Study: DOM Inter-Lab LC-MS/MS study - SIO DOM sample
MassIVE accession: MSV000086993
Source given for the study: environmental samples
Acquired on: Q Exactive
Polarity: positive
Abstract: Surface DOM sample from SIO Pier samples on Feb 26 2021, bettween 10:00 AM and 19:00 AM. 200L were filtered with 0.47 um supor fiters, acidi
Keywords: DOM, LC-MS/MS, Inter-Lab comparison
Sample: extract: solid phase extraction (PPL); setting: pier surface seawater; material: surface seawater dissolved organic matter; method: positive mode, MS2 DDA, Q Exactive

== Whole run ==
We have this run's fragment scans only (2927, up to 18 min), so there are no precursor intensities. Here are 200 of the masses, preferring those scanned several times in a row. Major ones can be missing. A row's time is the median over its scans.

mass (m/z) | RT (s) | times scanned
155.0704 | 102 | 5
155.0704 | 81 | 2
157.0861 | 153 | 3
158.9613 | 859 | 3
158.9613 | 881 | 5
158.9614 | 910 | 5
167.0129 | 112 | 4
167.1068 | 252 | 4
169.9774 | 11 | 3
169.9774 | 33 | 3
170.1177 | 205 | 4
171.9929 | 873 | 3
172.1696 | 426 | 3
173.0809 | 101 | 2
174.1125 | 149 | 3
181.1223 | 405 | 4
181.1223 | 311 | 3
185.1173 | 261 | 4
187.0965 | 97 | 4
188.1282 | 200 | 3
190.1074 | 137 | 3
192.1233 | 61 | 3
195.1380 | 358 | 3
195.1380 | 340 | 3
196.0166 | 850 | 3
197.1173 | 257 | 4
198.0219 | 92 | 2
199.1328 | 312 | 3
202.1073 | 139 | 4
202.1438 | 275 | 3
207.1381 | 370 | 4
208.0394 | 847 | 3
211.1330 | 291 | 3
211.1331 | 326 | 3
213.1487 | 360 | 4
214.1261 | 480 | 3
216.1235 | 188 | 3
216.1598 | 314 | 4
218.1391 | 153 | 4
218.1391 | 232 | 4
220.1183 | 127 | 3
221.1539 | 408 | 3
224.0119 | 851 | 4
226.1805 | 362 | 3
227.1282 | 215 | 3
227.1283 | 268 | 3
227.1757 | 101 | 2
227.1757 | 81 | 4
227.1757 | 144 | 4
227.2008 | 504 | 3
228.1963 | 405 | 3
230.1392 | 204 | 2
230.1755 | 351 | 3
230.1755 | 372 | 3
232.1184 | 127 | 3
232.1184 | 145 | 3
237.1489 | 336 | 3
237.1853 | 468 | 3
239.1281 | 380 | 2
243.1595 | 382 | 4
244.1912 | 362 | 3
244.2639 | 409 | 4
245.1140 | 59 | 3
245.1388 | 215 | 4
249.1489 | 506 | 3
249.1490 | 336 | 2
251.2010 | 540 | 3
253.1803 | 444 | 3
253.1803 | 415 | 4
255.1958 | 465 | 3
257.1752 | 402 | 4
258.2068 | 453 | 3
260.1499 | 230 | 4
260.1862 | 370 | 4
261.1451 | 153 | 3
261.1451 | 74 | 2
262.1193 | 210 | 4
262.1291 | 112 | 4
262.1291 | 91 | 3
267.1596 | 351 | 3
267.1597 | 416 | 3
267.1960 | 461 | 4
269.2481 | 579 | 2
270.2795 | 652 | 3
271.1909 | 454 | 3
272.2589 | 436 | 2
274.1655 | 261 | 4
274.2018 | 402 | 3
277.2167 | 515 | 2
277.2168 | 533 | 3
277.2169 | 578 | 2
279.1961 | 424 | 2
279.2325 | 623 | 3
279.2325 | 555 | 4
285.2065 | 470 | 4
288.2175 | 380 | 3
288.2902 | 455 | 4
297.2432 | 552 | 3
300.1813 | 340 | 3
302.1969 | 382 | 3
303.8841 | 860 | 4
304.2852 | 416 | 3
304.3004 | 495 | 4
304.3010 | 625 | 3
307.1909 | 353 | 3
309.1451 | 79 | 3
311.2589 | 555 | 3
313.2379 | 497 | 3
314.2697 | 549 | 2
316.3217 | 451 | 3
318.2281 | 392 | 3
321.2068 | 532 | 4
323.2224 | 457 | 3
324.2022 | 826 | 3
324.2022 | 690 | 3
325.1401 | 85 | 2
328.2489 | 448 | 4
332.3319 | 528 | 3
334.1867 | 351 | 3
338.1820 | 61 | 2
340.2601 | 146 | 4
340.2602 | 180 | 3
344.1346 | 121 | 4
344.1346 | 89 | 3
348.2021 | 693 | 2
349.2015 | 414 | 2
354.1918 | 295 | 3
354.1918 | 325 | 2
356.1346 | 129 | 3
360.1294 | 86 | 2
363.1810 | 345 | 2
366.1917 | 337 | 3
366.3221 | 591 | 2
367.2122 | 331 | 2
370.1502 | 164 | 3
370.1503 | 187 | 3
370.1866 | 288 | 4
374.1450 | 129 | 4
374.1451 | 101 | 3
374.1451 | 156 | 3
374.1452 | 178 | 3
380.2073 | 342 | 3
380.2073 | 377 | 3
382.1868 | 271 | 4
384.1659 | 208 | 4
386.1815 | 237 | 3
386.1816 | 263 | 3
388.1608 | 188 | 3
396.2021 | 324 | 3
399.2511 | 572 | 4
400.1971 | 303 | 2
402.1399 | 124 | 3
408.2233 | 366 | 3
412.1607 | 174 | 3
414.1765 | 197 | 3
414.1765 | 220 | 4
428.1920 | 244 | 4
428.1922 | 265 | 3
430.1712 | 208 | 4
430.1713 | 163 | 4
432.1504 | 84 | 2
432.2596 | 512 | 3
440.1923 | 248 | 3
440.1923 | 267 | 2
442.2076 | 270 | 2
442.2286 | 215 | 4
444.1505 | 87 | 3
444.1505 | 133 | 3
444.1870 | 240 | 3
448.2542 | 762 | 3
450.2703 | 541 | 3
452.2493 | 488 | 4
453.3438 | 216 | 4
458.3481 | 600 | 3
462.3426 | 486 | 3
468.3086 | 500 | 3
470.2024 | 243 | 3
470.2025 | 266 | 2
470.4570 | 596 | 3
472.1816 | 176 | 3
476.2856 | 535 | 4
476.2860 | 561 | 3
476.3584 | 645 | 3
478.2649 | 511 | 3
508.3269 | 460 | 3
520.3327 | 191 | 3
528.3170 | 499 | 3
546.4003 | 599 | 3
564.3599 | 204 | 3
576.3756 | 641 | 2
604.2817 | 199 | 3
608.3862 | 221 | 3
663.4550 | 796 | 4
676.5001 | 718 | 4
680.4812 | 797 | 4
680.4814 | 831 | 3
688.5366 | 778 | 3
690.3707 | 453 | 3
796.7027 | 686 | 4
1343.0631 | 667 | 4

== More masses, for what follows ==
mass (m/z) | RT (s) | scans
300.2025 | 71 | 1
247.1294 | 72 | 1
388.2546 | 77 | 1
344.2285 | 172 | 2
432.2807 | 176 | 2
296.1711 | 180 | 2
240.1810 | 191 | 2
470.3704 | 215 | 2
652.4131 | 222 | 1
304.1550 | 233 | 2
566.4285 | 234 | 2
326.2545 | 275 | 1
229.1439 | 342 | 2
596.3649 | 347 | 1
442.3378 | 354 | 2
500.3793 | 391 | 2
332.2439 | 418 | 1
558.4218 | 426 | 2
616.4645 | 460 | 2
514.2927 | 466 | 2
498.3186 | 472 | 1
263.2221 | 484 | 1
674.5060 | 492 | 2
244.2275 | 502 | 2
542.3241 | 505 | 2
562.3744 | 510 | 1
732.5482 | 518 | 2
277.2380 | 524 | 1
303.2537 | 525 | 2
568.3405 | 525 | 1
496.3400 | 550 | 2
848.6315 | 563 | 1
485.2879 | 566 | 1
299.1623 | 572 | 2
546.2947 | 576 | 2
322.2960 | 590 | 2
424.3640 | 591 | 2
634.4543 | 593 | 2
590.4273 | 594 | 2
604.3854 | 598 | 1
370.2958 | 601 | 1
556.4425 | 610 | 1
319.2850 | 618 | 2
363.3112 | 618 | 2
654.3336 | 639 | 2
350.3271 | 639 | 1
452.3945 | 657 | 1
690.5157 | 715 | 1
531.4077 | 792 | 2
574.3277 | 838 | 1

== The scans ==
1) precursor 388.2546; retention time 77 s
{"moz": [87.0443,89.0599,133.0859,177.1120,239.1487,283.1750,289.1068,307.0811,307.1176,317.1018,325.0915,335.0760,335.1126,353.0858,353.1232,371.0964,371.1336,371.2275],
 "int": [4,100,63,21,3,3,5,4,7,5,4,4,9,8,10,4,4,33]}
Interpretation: Likely Octaethylene glycol, OCCOCCOCCOCCOCCOCCOCCOCCO or a close isomer (C16H34O9, [M+NH4]+). Likely class: Organooxygen compounds.
Assigned peaks:
89.0599 = C4H9O2+
133.0859 = C6H13O3+
177.1120 = C8H17O4+
371.2275 = C16H35O9+ loss of NH3
Ranked candidates for C16H34O9 [M+NH4]+:
Octaethylene glycol, OCCOCCOCCOCCOCCOCCOCCOCCO (0.48)
something else (0.52)

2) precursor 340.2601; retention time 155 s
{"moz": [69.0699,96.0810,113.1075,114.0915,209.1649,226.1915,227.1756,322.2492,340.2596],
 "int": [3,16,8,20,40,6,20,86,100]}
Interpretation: Likely O=C1CCCCCNC(=O)CCCCCNC(=O)CCCCCN1 (C18H33N3O3, [M+H]+). Likely class: Lactams.
Assigned peaks:
96.0810 = C6H10N+
113.1075 = C6H13N2+
114.0915 = C6H12NO+
209.1649 = C12H21N2O+ loss of C6H13NO2
226.1915 = C12H24N3O+ loss of C6H10O2
227.1756 = C12H23N2O2+ loss of C6H11NO
322.2492 = C18H32N3O2+ loss of H2O
340.2596 = precursor
Ranked candidates for C18H33N3O3 [M+H]+:
O=C1CCCCCNC(=O)CCCCCNC(=O)CCCCCN1 (0.75)
something else (0.25)

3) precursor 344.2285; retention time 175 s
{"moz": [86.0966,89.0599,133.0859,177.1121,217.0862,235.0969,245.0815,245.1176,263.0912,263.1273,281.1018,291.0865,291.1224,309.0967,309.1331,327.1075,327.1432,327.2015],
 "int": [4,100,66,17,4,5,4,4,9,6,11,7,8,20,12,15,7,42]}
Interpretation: heptaethylene glycol, OCCOCCOCCOCCOCCOCCOCCO or a close isomer (C14H30O8, [M+NH4]+).
Assigned peaks:
89.0599 = C4H9O2+
133.0859 = C6H13O3+
177.1121 = C8H17O4+
327.2015 = C14H31O8+ loss of NH3

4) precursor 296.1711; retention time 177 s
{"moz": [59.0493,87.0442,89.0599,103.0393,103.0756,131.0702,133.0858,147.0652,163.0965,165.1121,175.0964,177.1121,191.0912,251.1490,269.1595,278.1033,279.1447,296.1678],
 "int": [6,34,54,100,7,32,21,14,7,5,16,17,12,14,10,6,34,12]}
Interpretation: Tentatively 1,4,7,10,13,16-hexaoxacyclooctadecan-2-one, O=C1COCCOCCOCCOCCOCCO1 (C12H22O7, [M+NH4]+).
Assigned peaks:
59.0493 = C3H7O+
87.0442 = C4H7O2+
89.0599 = C4H9O2+
103.0393 = C4H7O3+ loss of C8H19NO4
103.0756 = C5H11O2+ loss of C7H15NO5
131.0702 = C6H11O3+ loss of C6H15NO4
133.0858 = C6H13O3+ loss of C6H13NO4
147.0652 = C6H11O4+ loss of C6H15NO3
163.0965 = C7H15O4+ loss of C5H11NO3
165.1121 = C7H17O4+ loss of C5H9NO3
175.0964 = C8H15O4+ loss of C4H11NO3
177.1121 = C8H17O4+ loss of C4H9NO3
191.0912 = C8H15O5+ loss of C4H11NO2
251.1490 = C11H23O6+ loss of CH3NO
269.1595 = C11H25O7+ loss of HCN
279.1447 = C12H23O7+ loss of NH3
296.1678 = precursor
Ranked candidates for C12H22O7 [M+NH4]+:
1,4,7,10,13,16-hexaoxacyclooctadecan-2-one, O=C1COCCOCCOCCOCCOCCO1 (0.66)
something else (0.34)

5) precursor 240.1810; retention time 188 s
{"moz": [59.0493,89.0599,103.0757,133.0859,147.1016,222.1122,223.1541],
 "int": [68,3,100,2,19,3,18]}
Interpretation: Tetraglyme, COCCOCCOCCOCCOC; C10H22O5, [M+NH4]+. No standard was run. Likely class: Organooxygen compounds.
Assigned peaks:
59.0493 = C3H7O+
103.0757 = C5H11O2+ (*CCOCCOC)
147.1016 = C7H15O3+ (*CCOCCOCCOC)
223.1541 = C10H23O5+ loss of NH3
Ranked candidates for C10H22O5 [M+NH4]+:
Tetraglyme, COCCOCCOCCOCCOC (0.99)
something else (0.01)

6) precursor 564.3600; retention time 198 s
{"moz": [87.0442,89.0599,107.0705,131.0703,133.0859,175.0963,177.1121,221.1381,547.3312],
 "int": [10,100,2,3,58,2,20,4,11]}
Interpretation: dodecaethylene glycol, C24H50O13, [M+NH4]+, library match (level 2). SMILES C(COCCOCCOCCOCCOCCO)OCCOCCOCCOCCOCCOCCO. Compound class: Organic oxygen compounds > Organooxygen compounds.
Assigned peaks:
87.0442 = C4H7O2+
89.0599 = C4H9O2+ (*CCOCCO)
131.0703 = C6H11O3+
133.0859 = C6H13O3+ (*CCOCCOCCO)
175.0963 = C8H15O4+
177.1121 = C8H17O4+ (*CCOCCOCCOCCO)
221.1381 = C10H21O5+ (*CCOCCOCCOCCOCCO)
547.3312 = C24H51O13+ loss of NH3

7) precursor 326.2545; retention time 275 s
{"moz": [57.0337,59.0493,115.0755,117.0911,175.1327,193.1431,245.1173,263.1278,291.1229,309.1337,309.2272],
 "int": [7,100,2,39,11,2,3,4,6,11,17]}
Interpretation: Likely PPG (5), CC(O)COC(C)COC(C)COC(C)COC(C)CO or a close isomer (C15H32O6, [M+NH4]+). Likely class: Organooxygen compounds.
Assigned peaks:
57.0337 = C3H5O+
59.0493 = C3H7O+
117.0911 = C6H13O2+
175.1327 = C9H19O3+
309.2272 = C15H33O6+ loss of NH3
Ranked candidates for C15H32O6 [M+NH4]+:
PPG (5), CC(O)COC(C)COC(C)COC(C)COC(C)CO (0.42)
OCCCOCCCOCCCOCCCOCCCO (0.07)
CC(O)COC(C)COCC(C)OCC(C)OCC(C)O (0.05)
CC(O)COCC(C)OC(C)COCC(C)OC(C)CO (0.04)
something else (0.42)

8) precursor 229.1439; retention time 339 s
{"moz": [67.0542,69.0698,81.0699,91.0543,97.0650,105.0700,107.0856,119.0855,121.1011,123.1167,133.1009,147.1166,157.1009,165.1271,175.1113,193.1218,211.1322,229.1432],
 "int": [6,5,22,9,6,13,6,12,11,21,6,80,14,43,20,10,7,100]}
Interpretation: FA 12:2;O2, C12H20O4, [M+H]+ (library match). Belongs to fatty acid.
Assigned peaks:
67.0542 = C5H7+ loss of C7H14O4
69.0698 = C5H9+ loss of C7H12O4
81.0699 = C6H9+ loss of C6H12O4
91.0543 = C7H7+
97.0650 = C6H9O+ loss of C6H12O3
105.0700 = C8H9+
107.0856 = C8H11+ loss of C4H10O4
119.0855 = C9H11+
123.1167 = C9H15+ loss of C3H6O4
133.1009 = C10H13+
147.1166 = C11H15+
157.1009 = C12H13+
165.1271 = C11H17O+ loss of CH2O2 + H2O
175.1113 = C12H15O+ loss of 3 H2O
193.1218 = C12H17O2+ loss of 2 H2O
229.1432 = precursor

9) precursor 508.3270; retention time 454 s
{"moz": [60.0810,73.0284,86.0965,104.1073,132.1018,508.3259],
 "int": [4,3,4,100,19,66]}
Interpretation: Likely CCC=CCC=CCC=CCC=CCC=CCC(=O)OCC(O)COC(OCC[N+](C)(C)C)C(=O)[O-] or a close isomer (C28H45NO7, [M+H]+).
Assigned peaks:
60.0810 = C3H10N+
86.0965 = C5H12N+
104.1073 = C5H14NO+
132.1018 = C6H14NO2+
508.3259 = precursor

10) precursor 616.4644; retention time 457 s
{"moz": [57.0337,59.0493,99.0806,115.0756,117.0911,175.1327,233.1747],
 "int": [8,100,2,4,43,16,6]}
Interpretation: Likely PPG (10), CC(O)COC(C)COC(C)COC(C)COC(C)COC(C)COC(C)COC(C)COC(C)COC(C)CO (C30H62O11, [M+NH4]+). Likely class: Organooxygen compounds.
Assigned peaks:
57.0337 = C3H5O+
59.0493 = C3H7O+
117.0911 = C6H13O2+
175.1327 = C9H19O3+
233.1747 = C12H25O4+
Ranked candidates for C30H62O11 [M+NH4]+:
PPG (10), CC(O)COC(C)COC(C)COC(C)COC(C)COC(C)COC(C)COC(C)COC(C)COC(C)CO (0.81)
CC(O)COC(C)COC(C)COC(C)COC(C)COCC(C)OCC(C)OCC(C)OCC(C)OCC(C)O (0.06)
something else (0.13)

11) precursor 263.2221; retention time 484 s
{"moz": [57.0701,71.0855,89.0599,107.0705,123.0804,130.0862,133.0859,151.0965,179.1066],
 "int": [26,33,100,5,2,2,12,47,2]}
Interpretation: Likely 2-[2-(2-octoxyethoxy)ethoxy]ethanol, CCCCCCCCOCCOCCOCCO (C14H30O4, [M+H]+). Likely class: Organooxygen compounds.
Assigned peaks:
57.0701 = C4H9+ (*CCCC)
71.0855 = C5H11+ (*CCCCC)
107.0705 = C4H11O3+ (*OCCOCCO)
151.0965 = C6H15O4+ (*OCCOCCOCCO)
Ranked candidates for C14H30O4 [M+H]+:
2-[2-(2-octoxyethoxy)ethoxy]ethanol, CCCCCCCCOCCOCCOCCO (0.70)
2-[2-[2-(2-ethylhexoxy)ethoxy]ethoxy]ethanol, CCCCC(CC)COCCOCCOCCO (0.04)
something else (0.26)

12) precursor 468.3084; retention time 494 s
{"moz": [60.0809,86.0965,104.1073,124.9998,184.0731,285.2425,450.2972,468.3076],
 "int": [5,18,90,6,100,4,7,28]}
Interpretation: Level 3: LPC 14:0 | C22H46NO7P | [M+H]+.
Assigned peaks:
60.0809 = C3H10N+
86.0965 = C5H12N+
104.1073 = C5H14NO+
124.9998 = C2H6O4P+
184.0731 = C5H15NO4P+
450.2972 = C22H45NO6P+ loss of H2O
468.3076 = precursor

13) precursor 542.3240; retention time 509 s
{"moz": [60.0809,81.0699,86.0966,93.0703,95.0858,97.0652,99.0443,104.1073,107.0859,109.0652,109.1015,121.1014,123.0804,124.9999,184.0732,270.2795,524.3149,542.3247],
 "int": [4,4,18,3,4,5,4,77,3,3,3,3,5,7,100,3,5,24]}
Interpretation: Level 3: LPC 20:5 | C28H48NO7P | [M+H]+.
Assigned peaks:
86.0966 = C5H12N+
97.0652 = C6H9O+
104.1073 = C5H14NO+
124.9999 = C2H6O4P+
184.0732 = C5H15NO4P+
524.3149 = C28H47NO6P+ loss of H2O
542.3247 = precursor

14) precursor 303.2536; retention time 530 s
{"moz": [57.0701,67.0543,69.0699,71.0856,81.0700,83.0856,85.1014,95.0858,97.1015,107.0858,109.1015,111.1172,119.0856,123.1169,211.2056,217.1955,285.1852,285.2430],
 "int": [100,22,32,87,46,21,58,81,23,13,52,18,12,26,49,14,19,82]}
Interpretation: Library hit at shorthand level: MG 14:0 | C17H34O4 | [M+H]+. (monoacylglycerol).
Assigned peaks:
57.0701 = C4H9+
67.0543 = C5H7+
69.0699 = C5H9+
71.0856 = C5H11+
81.0700 = C6H9+
83.0856 = C6H11+
85.1014 = C6H13+
95.0858 = C7H11+
97.1015 = C7H13+
109.1015 = C8H13+
111.1172 = C8H15+ loss of C9H20O4
123.1169 = C9H15+
211.2056 = C14H27O+ loss of C3H8O3
285.2430 = C17H33O3+ loss of H2O

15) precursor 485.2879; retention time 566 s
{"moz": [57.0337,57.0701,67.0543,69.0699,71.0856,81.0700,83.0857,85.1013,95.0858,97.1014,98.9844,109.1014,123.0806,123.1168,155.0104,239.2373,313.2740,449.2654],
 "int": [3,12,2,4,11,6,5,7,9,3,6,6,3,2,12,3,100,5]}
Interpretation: Tentatively the lipid LPG 16:0 (C22H45O9P, [M+H]+).
Assigned peaks:
57.0701 = C4H9+
71.0856 = C5H11+
81.0700 = C6H9+
83.0857 = C6H11+
85.1013 = C6H13+
95.0858 = C7H11+
98.9844 = H4O4P+
109.1014 = C8H13+
155.0104 = C3H8O5P+
313.2740 = C19H37O3+ loss of C3H9O6P
449.2654 = C22H42O7P+ loss of 2 H2O

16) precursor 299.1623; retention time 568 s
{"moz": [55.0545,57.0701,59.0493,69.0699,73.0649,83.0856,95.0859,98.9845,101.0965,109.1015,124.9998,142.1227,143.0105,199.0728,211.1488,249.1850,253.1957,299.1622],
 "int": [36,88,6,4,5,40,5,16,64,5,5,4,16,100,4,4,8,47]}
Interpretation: C12H27O6P, seen as [M+H]+. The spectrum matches Bis(2-butoxyethyl) hydrogen phosphate, CCCCOCCOP(=O)(O)OCCOCCCC (MSI level 2).
Assigned peaks:
55.0545 = C4H7+
57.0701 = C4H9+ (*CCCC)
59.0493 = C3H7O+
83.0856 = C6H11+
98.9845 = H4O4P+
101.0965 = C6H13O+ (*CCOCCCC)
143.0105 = C2H8O5P+ loss of C10H20O
199.0728 = C6H16O5P+ (*OP(=O)(O)OCCOCCCC)
299.1622 = precursor

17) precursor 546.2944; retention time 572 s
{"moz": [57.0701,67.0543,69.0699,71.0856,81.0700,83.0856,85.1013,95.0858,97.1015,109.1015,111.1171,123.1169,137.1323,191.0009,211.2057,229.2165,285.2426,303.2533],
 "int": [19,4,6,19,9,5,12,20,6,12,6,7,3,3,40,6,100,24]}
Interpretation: Tentatively the lipid SQMG 14:0 (C23H44O11S, [M+NH4]+).
Assigned peaks:
57.0701 = C4H9+
69.0699 = C5H9+
71.0856 = C5H11+
81.0700 = C6H9+
83.0856 = C6H11+
85.1013 = C6H13+
95.0858 = C7H11+
97.1015 = C7H13+
109.1015 = C8H13+
111.1171 = C8H15+
123.1169 = C9H15+
211.2057 = C14H27O+
229.2165 = C14H29O2+
285.2426 = C17H33O3+
303.2533 = C17H35O4+

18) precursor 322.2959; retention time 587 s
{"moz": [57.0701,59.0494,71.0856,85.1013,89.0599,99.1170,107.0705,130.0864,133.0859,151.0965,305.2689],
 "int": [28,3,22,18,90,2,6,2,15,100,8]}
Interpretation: Likely 2-[2-(2-undecoxyethoxy)ethoxy]ethanol, CCCCCCCCCCCOCCOCCOCCO or a close isomer (C17H36O4, [M+NH4]+). Likely class: Organooxygen compounds.
Assigned peaks:
57.0701 = C4H9+
71.0856 = C5H11+
85.1013 = C6H13+
107.0705 = C4H11O3+
151.0965 = C6H15O4+ loss of C11H25N
305.2689 = C17H37O4+ loss of NH3

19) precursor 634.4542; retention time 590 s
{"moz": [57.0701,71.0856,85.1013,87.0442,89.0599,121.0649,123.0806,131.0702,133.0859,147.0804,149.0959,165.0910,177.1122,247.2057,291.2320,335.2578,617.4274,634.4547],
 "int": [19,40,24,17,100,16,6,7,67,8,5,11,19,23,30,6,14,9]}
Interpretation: C33H60O10, seen as [M+NH4]+. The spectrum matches Nonoxynol-9, CCCCCCCCCc1ccc(OCCOCCOCCOCCOCCOCCOCCOCCOCCO)cc1 (MSI level 2). Belongs to Benzenoids / Phenol ethers.
Assigned peaks:
57.0701 = C4H9+ (*CCCC)
71.0856 = C5H11+ (*CCCCC)
85.1013 = C6H13+ (*CCCCCC)
87.0442 = C4H7O2+
89.0599 = C4H9O2+ (*CCOCCO)
121.0649 = C8H9O+
131.0702 = C6H11O3+
133.0859 = C6H13O3+ (*CCOCCOCCO)
147.0804 = C10H11O+
149.0959 = C10H13O+
165.0910 = C10H13O2+
177.1122 = C8H17O4+ (*CCOCCOCCOCCO)
247.2057 = C17H27O+ (*CCOc1ccc(CCCCCCCCC)cc1)
291.2320 = C19H31O2+ (*CCOCCOc1ccc(CCCCCCCCC)cc1)
335.2578 = C21H35O3+ (*CCOCCOCCOc1ccc(CCCCCCCCC)cc1)
617.4274 = C33H61O10+ loss of NH3
634.4547 = precursor

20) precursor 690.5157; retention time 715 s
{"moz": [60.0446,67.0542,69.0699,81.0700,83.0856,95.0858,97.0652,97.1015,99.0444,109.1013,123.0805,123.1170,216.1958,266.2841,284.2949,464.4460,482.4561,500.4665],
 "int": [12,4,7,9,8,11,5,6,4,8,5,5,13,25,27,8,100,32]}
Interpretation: Likely the lipid HexCer 31:1;O4 (C37H71NO10, [M+H]+).
Assigned peaks:
60.0446 = C2H6NO+
67.0542 = C5H7+
69.0699 = C5H9+
81.0700 = C6H9+
83.0856 = C6H11+
95.0858 = C7H11+
97.0652 = C6H9O+
97.1015 = C7H13+
109.1013 = C8H13+
123.1170 = C9H15+
216.1958 = C12H26NO2+
266.2841 = C18H36N+
284.2949 = C18H38NO+
464.4460 = C30H58NO2+
482.4561 = C30H60NO3+
500.4665 = C30H62NO4+ loss of C7H10O6

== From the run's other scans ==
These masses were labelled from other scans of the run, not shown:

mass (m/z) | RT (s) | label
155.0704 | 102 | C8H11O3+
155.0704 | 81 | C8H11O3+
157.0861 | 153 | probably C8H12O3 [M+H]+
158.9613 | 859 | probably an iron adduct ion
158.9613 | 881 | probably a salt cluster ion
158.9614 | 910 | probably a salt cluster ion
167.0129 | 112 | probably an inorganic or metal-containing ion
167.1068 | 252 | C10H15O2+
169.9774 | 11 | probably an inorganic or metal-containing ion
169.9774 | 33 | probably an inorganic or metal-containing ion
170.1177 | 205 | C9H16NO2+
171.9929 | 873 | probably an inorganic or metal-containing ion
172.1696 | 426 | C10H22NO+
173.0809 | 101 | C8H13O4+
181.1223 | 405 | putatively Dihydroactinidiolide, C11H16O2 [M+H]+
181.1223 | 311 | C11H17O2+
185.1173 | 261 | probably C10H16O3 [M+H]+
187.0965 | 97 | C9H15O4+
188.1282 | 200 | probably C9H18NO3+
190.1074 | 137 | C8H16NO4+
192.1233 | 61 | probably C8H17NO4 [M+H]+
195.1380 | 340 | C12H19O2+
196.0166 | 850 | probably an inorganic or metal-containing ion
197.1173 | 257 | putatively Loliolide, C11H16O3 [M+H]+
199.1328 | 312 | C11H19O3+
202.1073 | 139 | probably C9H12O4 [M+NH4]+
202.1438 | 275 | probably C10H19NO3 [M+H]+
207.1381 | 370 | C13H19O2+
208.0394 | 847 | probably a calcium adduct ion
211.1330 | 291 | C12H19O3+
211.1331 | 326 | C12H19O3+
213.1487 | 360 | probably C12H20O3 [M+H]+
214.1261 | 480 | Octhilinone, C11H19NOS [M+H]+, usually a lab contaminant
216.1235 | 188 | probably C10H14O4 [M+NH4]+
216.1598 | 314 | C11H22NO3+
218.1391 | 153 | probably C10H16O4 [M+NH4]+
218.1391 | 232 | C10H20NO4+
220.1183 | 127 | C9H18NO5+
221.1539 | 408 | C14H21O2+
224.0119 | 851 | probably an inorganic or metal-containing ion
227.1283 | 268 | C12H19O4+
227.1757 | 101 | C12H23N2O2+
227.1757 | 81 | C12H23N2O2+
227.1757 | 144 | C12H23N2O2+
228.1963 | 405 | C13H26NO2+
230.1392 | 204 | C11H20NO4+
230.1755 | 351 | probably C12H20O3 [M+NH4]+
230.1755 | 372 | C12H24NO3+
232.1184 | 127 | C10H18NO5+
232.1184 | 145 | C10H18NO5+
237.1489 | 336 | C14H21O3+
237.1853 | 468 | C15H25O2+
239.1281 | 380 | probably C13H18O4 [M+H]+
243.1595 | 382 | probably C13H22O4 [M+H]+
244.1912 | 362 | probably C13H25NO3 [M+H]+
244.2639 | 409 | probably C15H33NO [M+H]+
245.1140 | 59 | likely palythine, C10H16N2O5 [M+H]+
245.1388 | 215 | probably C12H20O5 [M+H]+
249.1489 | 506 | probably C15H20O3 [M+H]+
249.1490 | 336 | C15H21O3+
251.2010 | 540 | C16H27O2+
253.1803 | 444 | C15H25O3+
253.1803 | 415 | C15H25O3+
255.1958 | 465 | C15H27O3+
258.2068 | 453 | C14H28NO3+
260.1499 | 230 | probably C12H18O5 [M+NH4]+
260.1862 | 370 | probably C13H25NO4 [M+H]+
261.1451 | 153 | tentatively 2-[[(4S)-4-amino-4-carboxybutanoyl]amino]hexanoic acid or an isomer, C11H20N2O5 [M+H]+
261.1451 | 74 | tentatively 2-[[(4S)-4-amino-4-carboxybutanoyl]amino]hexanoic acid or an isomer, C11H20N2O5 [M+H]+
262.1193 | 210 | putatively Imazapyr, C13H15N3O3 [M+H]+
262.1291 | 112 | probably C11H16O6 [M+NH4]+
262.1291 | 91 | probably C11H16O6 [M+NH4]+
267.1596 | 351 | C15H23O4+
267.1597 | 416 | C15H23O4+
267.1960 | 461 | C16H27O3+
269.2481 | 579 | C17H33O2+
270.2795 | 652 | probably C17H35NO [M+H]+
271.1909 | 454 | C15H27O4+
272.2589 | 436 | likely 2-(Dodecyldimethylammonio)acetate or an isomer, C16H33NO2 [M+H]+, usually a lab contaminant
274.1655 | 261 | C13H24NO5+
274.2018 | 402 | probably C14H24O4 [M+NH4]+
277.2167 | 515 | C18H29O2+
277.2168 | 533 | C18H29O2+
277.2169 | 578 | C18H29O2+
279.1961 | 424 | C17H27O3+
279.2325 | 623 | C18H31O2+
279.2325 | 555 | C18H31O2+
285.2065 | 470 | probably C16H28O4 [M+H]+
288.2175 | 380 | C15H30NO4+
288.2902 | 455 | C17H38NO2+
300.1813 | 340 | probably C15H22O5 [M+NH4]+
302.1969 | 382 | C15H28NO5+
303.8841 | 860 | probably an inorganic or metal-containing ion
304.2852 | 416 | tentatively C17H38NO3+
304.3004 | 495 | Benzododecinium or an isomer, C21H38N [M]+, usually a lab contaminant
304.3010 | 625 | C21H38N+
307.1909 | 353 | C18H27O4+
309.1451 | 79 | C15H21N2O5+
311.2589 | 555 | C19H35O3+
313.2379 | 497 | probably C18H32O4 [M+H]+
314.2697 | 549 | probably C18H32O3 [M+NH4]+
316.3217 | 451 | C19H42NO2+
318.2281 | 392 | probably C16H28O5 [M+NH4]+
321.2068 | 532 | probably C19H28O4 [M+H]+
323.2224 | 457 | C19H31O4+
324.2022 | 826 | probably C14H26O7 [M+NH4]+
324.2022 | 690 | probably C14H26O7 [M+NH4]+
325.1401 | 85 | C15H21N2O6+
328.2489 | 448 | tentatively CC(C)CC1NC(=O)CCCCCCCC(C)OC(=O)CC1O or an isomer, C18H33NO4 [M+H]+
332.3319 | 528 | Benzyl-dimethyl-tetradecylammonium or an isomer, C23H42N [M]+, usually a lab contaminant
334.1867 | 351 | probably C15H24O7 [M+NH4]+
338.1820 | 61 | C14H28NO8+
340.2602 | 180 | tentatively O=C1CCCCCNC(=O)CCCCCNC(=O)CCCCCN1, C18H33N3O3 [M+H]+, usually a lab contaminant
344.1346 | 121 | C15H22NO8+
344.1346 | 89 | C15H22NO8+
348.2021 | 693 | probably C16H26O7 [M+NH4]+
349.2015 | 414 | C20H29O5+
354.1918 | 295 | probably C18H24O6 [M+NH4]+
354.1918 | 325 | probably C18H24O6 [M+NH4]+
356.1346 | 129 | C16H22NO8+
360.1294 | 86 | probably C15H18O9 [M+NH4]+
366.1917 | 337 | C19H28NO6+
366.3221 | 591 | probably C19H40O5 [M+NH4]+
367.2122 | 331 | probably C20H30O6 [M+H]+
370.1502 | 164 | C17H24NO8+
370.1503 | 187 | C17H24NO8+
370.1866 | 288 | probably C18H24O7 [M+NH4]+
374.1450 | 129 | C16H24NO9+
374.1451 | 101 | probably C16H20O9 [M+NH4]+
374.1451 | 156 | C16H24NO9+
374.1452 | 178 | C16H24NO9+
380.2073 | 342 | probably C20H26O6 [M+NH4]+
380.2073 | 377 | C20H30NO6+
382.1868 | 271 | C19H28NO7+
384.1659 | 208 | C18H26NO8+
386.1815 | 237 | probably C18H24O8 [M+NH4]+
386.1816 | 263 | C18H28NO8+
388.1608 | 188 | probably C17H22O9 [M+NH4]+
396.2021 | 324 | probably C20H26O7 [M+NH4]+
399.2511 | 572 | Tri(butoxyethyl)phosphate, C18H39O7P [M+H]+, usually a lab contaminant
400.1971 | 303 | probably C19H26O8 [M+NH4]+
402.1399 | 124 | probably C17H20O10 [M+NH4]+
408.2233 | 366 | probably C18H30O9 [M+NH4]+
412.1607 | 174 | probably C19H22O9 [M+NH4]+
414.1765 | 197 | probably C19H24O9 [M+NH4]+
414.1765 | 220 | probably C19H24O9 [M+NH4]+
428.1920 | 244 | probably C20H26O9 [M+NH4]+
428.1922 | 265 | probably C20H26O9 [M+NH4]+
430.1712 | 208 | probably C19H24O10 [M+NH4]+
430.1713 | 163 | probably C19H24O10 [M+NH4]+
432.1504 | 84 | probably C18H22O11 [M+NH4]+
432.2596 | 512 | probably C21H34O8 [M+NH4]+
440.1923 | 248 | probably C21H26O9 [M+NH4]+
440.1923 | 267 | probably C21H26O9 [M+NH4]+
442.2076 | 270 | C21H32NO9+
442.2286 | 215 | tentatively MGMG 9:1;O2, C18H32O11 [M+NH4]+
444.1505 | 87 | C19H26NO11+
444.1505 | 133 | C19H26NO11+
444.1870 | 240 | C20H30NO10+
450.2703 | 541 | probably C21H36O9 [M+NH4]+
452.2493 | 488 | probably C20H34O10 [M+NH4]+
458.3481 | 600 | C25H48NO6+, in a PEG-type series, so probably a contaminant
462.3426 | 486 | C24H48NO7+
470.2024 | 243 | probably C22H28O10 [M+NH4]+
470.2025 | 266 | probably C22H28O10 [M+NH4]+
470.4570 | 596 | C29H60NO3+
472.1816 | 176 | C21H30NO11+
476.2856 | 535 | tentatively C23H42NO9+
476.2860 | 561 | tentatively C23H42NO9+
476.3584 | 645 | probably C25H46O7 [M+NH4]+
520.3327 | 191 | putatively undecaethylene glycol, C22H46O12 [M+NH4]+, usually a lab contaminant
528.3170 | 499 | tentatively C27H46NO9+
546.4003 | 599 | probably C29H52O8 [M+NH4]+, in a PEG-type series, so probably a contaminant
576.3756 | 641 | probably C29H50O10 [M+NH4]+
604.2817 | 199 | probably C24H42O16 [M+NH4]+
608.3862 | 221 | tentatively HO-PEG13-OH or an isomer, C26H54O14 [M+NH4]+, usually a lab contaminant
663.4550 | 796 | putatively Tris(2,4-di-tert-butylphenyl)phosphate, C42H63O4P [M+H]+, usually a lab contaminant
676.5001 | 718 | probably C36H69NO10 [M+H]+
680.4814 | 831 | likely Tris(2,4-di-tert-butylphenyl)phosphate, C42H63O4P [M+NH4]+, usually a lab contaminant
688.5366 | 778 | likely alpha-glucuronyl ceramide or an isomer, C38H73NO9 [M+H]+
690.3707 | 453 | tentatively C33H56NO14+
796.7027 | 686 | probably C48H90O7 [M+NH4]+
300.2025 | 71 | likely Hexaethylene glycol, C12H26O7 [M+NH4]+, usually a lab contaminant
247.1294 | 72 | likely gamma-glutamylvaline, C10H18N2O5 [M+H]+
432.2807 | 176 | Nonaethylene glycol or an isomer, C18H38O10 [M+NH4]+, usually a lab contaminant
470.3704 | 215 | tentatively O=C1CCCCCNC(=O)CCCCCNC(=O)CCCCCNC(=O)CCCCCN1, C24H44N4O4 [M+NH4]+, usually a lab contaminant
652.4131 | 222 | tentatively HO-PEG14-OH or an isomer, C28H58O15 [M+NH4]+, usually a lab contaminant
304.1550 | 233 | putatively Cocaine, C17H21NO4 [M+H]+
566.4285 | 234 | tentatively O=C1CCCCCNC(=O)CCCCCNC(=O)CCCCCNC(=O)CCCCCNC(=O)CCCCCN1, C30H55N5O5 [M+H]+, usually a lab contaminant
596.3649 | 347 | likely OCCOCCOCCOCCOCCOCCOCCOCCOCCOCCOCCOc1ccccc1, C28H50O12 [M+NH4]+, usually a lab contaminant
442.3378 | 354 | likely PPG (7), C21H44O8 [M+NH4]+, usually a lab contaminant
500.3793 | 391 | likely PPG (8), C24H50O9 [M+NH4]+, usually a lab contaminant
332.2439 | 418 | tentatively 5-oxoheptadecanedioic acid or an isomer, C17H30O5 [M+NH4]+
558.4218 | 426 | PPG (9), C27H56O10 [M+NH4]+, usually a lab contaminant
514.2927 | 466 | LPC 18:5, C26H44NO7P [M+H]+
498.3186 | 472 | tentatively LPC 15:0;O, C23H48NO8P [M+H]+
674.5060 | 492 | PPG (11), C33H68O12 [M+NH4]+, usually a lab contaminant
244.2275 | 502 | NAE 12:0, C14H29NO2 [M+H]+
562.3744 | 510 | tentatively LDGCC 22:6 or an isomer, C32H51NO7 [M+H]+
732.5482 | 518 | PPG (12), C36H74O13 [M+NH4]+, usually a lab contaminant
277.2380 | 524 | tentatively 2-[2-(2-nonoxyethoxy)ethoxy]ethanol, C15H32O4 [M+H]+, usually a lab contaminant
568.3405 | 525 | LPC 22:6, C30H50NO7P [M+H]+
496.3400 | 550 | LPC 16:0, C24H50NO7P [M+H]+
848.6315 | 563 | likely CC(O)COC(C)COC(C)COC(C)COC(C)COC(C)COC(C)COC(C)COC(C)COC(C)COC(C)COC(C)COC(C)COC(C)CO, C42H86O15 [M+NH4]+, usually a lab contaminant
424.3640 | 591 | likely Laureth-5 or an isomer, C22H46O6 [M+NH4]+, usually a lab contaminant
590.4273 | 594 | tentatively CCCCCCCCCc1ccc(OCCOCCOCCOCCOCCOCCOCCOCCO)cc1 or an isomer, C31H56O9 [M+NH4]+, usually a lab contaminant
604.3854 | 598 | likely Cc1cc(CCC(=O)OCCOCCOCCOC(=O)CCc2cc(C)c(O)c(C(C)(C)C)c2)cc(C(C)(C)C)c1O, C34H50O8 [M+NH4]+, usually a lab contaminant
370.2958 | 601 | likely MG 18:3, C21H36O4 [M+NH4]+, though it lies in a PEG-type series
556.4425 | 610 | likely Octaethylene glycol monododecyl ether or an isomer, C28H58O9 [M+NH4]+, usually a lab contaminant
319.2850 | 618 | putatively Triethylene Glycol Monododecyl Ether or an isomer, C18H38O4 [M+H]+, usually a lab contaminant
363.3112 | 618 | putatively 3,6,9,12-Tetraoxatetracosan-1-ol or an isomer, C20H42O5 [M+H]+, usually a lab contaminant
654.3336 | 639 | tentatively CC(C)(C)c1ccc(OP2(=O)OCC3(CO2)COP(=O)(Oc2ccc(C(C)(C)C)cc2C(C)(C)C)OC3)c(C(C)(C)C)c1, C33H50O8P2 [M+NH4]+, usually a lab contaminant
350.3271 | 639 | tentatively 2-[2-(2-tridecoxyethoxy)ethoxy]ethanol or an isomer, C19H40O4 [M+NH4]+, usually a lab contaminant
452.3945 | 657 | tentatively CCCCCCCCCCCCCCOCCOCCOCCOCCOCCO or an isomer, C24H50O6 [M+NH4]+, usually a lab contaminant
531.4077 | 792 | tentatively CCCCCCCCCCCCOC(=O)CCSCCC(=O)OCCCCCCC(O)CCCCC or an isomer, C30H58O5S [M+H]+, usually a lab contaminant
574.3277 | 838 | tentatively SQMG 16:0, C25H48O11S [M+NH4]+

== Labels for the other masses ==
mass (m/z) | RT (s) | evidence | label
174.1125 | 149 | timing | probably [M+NH4]+ of the molecule that gives 157.0861 (C8H12O3)
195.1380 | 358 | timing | probably [M+H-H2O]+ of the molecule that gives 213.1487 (C12H20O3)
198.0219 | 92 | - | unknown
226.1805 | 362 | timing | probably [M+H-H2O]+ of the molecule that gives 244.1912 (C13H25NO3)
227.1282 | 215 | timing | probably [M+H-H2O]+ of the molecule that gives 245.1388 (C12H20O5)
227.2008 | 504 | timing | probably [M+H-NH3]+ of the molecule that gives 244.2275 (NAE 12:0)
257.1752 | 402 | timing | probably [M+H]+ of the molecule that gives 274.2018 (C14H24O4)
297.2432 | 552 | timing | probably [M+H]+ of the molecule that gives 314.2697 (C18H32O3)
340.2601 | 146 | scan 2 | likely O=C1CCCCCNC(=O)CCCCCNC(=O)CCCCCN1, C18H33N3O3 [M+H]+, usually a lab contaminant
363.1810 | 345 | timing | probably [M+H]+ of the molecule that gives 380.2073 (C20H26O6)
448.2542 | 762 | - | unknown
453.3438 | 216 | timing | probably [M+H]+ of the molecule that gives 470.3704 (tentatively O=C1CCCCCNC(=O)CCCCCNC(=O)CCCCCNC(=O)CCCCCN1), usually a lab contaminant
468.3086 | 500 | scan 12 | LPC 14:0, C22H46NO7P [M+H]+
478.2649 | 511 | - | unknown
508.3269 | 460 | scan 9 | likely CCC=CCC=CCC=CCC=CCC=CCC(=O)OCC(O)COC(OCC[N+](C)(C)C)C(=O)[O-] or an isomer, C28H45NO7 [M+H]+
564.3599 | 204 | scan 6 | putatively dodecaethylene glycol, C24H50O13 [M+NH4]+, usually a lab contaminant
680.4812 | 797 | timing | probably [M+NH4]+ of the molecule that gives 663.4550 (putatively Tris(2,4-di-tert-butylphenyl)phosphate), usually a lab contaminant
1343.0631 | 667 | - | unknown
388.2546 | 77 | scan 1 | likely Octaethylene glycol or an isomer, C16H34O9 [M+NH4]+, usually a lab contaminant
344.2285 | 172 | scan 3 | heptaethylene glycol or an isomer, C14H30O8 [M+NH4]+, usually a lab contaminant
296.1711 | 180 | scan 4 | tentatively 1,4,7,10,13,16-hexaoxacyclooctadecan-2-one, C12H22O7 [M+NH4]+, usually a lab contaminant
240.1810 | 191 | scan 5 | Tetraglyme, C10H22O5 [M+NH4]+, usually a lab contaminant
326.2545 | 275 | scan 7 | likely PPG (5) or an isomer, C15H32O6 [M+NH4]+, usually a lab contaminant
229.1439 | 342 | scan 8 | putatively FA 12:2;O2, C12H20O4 [M+H]+
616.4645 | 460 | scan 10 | likely PPG (10), C30H62O11 [M+NH4]+, usually a lab contaminant
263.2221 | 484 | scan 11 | likely 2-[2-(2-octoxyethoxy)ethoxy]ethanol, C14H30O4 [M+H]+, usually a lab contaminant
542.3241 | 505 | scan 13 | LPC 20:5, C28H48NO7P [M+H]+
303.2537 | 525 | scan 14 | putatively MG 14:0, C17H34O4 [M+H]+
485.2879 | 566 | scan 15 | tentatively LPG 16:0, C22H45O9P [M+H]+
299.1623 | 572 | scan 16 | putatively Bis(2-butoxyethyl) hydrogen phosphate, C12H27O6P [M+H]+, usually a lab contaminant
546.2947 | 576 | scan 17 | tentatively SQMG 14:0, C23H44O11S [M+NH4]+
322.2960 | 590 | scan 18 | likely 2-[2-(2-undecoxyethoxy)ethoxy]ethanol or an isomer, C17H36O4 [M+NH4]+, usually a lab contaminant
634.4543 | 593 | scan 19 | putatively Nonoxynol-9, C33H60O10 [M+NH4]+, usually a lab contaminant
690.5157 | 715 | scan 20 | likely HexCer 31:1;O4, C37H71NO10 [M+H]+

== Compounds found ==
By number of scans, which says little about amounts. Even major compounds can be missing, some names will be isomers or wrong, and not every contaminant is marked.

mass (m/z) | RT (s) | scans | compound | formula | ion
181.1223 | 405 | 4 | putatively Dihydroactinidiolide | C11H16O2 | [M+H]+
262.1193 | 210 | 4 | putatively Imazapyr | C13H15N3O3 | [M+H]+
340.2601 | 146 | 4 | likely O=C1CCCCCNC(=O)CCCCCNC(=O)CCCCCN1, usually a lab contaminant | C18H33N3O3 | [M+H]+
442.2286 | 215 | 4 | tentatively MGMG 9:1;O2 | C18H32O11 | [M+NH4]+
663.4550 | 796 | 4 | putatively Tris(2,4-di-tert-butylphenyl)phosphate, usually a lab contaminant | C42H63O4P | [M+H]+
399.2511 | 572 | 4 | Tri(butoxyethyl)phosphate, usually a lab contaminant | C18H39O7P | [M+H]+
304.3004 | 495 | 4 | Benzododecinium or an isomer, usually a lab contaminant | C21H38N | [M]+
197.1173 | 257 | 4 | putatively Loliolide | C11H16O3 | [M+H]+
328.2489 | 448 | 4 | tentatively CC(C)CC1NC(=O)CCCCCCCC(C)OC(=O)CC1O or an isomer | C18H33NO4 | [M+H]+
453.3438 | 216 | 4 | tentatively O=C1CCCCCNC(=O)CCCCCNC(=O)CCCCCNC(=O)CCCCCN1, usually a lab contaminant | C24H44N4O4 | probably [M+H]+
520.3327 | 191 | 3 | putatively undecaethylene glycol, usually a lab contaminant | C22H46O12 | [M+NH4]+
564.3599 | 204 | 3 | putatively dodecaethylene glycol, usually a lab contaminant | C24H50O13 | [M+NH4]+
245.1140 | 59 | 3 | likely palythine | C10H16N2O5 | [M+H]+
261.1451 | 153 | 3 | tentatively 2-[[(4S)-4-amino-4-carboxybutanoyl]amino]hexanoic acid or an isomer | C11H20N2O5 | [M+H]+
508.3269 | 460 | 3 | likely CCC=CCC=CCC=CCC=CCC=CCC(=O)OCC(O)COC(OCC[N+](C)(C)C)C(=O)[O-] or an isomer | C28H45NO7 | [M+H]+
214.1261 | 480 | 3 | Octhilinone, usually a lab contaminant | C11H19NOS | [M+H]+
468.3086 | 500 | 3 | LPC 14:0 | C22H46NO7P | [M+H]+
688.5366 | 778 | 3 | likely alpha-glucuronyl ceramide or an isomer | C38H73NO9 | [M+H]+
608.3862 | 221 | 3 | tentatively HO-PEG13-OH or an isomer, usually a lab contaminant | C26H54O14 | [M+NH4]+
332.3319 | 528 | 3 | Benzyl-dimethyl-tetradecylammonium or an isomer, usually a lab contaminant | C23H42N | [M]+
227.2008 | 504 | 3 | NAE 12:0 | C14H29NO2 | probably [M+H-NH3]+
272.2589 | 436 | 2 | likely 2-(Dodecyldimethylammonio)acetate or an isomer, usually a lab contaminant | C16H33NO2 | [M+H]+
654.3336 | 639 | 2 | tentatively CC(C)(C)c1ccc(OP2(=O)OCC3(CO2)COP(=O)(Oc2ccc(C(C)(C)C)cc2C(C)(C)C)OC3)c(C(C)(C)C)c1, usually a lab contaminant | C33H50O8P2 | [M+NH4]+
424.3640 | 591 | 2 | likely Laureth-5 or an isomer, usually a lab contaminant | C22H46O6 | [M+NH4]+
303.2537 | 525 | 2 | putatively MG 14:0 | C17H34O4 | [M+H]+
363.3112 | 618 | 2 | putatively 3,6,9,12-Tetraoxatetracosan-1-ol or an isomer, usually a lab contaminant | C20H42O5 | [M+H]+
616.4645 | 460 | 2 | likely PPG (10), usually a lab contaminant | C30H62O11 | [M+NH4]+
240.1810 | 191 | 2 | Tetraglyme, usually a lab contaminant | C10H22O5 | [M+NH4]+
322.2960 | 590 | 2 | likely 2-[2-(2-undecoxyethoxy)ethoxy]ethanol or an isomer, usually a lab contaminant | C17H36O4 | [M+NH4]+
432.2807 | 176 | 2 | Nonaethylene glycol or an isomer, usually a lab contaminant | C18H38O10 | [M+NH4]+
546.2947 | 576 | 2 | tentatively SQMG 14:0 | C23H44O11S | [M+NH4]+
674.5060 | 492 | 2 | PPG (11), usually a lab contaminant | C33H68O12 | [M+NH4]+
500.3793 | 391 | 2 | likely PPG (8), usually a lab contaminant | C24H50O9 | [M+NH4]+
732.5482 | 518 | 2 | PPG (12), usually a lab contaminant | C36H74O13 | [M+NH4]+
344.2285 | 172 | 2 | heptaethylene glycol or an isomer, usually a lab contaminant | C14H30O8 | [M+NH4]+
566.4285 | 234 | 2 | tentatively O=C1CCCCCNC(=O)CCCCCNC(=O)CCCCCNC(=O)CCCCCNC(=O)CCCCCN1, usually a lab contaminant | C30H55N5O5 | [M+H]+
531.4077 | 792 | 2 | tentatively CCCCCCCCCCCCOC(=O)CCSCCC(=O)OCCCCCCC(O)CCCCC or an isomer, usually a lab contaminant | C30H58O5S | [M+H]+
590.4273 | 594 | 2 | tentatively CCCCCCCCCc1ccc(OCCOCCOCCOCCOCCOCCOCCOCCO)cc1 or an isomer, usually a lab contaminant | C31H56O9 | [M+NH4]+
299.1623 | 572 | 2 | putatively Bis(2-butoxyethyl) hydrogen phosphate, usually a lab contaminant | C12H27O6P | [M+H]+
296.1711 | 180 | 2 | tentatively 1,4,7,10,13,16-hexaoxacyclooctadecan-2-one, usually a lab contaminant | C12H22O7 | [M+NH4]+
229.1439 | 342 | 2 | putatively FA 12:2;O2 | C12H20O4 | [M+H]+
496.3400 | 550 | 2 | LPC 16:0 | C24H50NO7P | [M+H]+
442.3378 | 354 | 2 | likely PPG (7), usually a lab contaminant | C21H44O8 | [M+NH4]+
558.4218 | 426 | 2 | PPG (9), usually a lab contaminant | C27H56O10 | [M+NH4]+
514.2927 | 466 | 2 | LPC 18:5 | C26H44NO7P | [M+H]+
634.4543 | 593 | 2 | putatively Nonoxynol-9, usually a lab contaminant | C33H60O10 | [M+NH4]+
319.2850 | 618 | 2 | putatively Triethylene Glycol Monododecyl Ether or an isomer, usually a lab contaminant | C18H38O4 | [M+H]+
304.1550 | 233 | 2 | putatively Cocaine | C17H21NO4 | [M+H]+
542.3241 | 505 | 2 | LPC 20:5 | C28H48NO7P | [M+H]+
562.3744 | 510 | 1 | tentatively LDGCC 22:6 or an isomer | C32H51NO7 | [M+H]+
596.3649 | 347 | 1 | likely OCCOCCOCCOCCOCCOCCOCCOCCOCCOCCOCCOc1ccccc1, usually a lab contaminant | C28H50O12 | [M+NH4]+
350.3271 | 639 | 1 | tentatively 2-[2-(2-tridecoxyethoxy)ethoxy]ethanol or an isomer, usually a lab contaminant | C19H40O4 | [M+NH4]+
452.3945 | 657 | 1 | tentatively CCCCCCCCCCCCCCOCCOCCOCCOCCOCCO or an isomer, usually a lab contaminant | C24H50O6 | [M+NH4]+
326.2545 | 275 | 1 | likely PPG (5) or an isomer, usually a lab contaminant | C15H32O6 | [M+NH4]+
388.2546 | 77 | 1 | likely Octaethylene glycol or an isomer, usually a lab contaminant | C16H34O9 | [M+NH4]+
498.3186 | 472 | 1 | tentatively LPC 15:0;O | C23H48NO8P | [M+H]+
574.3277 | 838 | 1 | tentatively SQMG 16:0 | C25H48O11S | [M+NH4]+
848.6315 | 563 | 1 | likely CC(O)COC(C)COC(C)COC(C)COC(C)COC(C)COC(C)COC(C)COC(C)COC(C)COC(C)COC(C)COC(C)COC(C)CO, usually a lab contaminant | C42H86O15 | [M+NH4]+
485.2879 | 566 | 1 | tentatively LPG 16:0 | C22H45O9P | [M+H]+
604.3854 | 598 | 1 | likely Cc1cc(CCC(=O)OCCOCCOCCOC(=O)CCc2cc(C)c(O)c(C(C)(C)C)c2)cc(C(C)(C)C)c1O, usually a lab contaminant | C34H50O8 | [M+NH4]+
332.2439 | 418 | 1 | tentatively 5-oxoheptadecanedioic acid or an isomer | C17H30O5 | [M+NH4]+
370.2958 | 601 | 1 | likely MG 18:3 | C21H36O4 | [M+NH4]+
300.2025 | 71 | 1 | likely Hexaethylene glycol, usually a lab contaminant | C12H26O7 | [M+NH4]+
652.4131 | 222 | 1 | tentatively HO-PEG14-OH or an isomer, usually a lab contaminant | C28H58O15 | [M+NH4]+
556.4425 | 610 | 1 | likely Octaethylene glycol monododecyl ether or an isomer, usually a lab contaminant | C28H58O9 | [M+NH4]+
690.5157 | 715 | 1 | likely HexCer 31:1;O4 | C37H71NO10 | [M+H]+
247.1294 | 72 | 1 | likely gamma-glutamylvaline | C10H18N2O5 | [M+H]+
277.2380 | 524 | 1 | tentatively 2-[2-(2-nonoxyethoxy)ethoxy]ethanol, usually a lab contaminant | C15H32O4 | [M+H]+
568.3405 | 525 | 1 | LPC 22:6 | C30H50NO7P | [M+H]+
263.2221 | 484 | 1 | likely 2-[2-(2-octoxyethoxy)ethoxy]ethanol, usually a lab contaminant | C14H30O4 | [M+H]+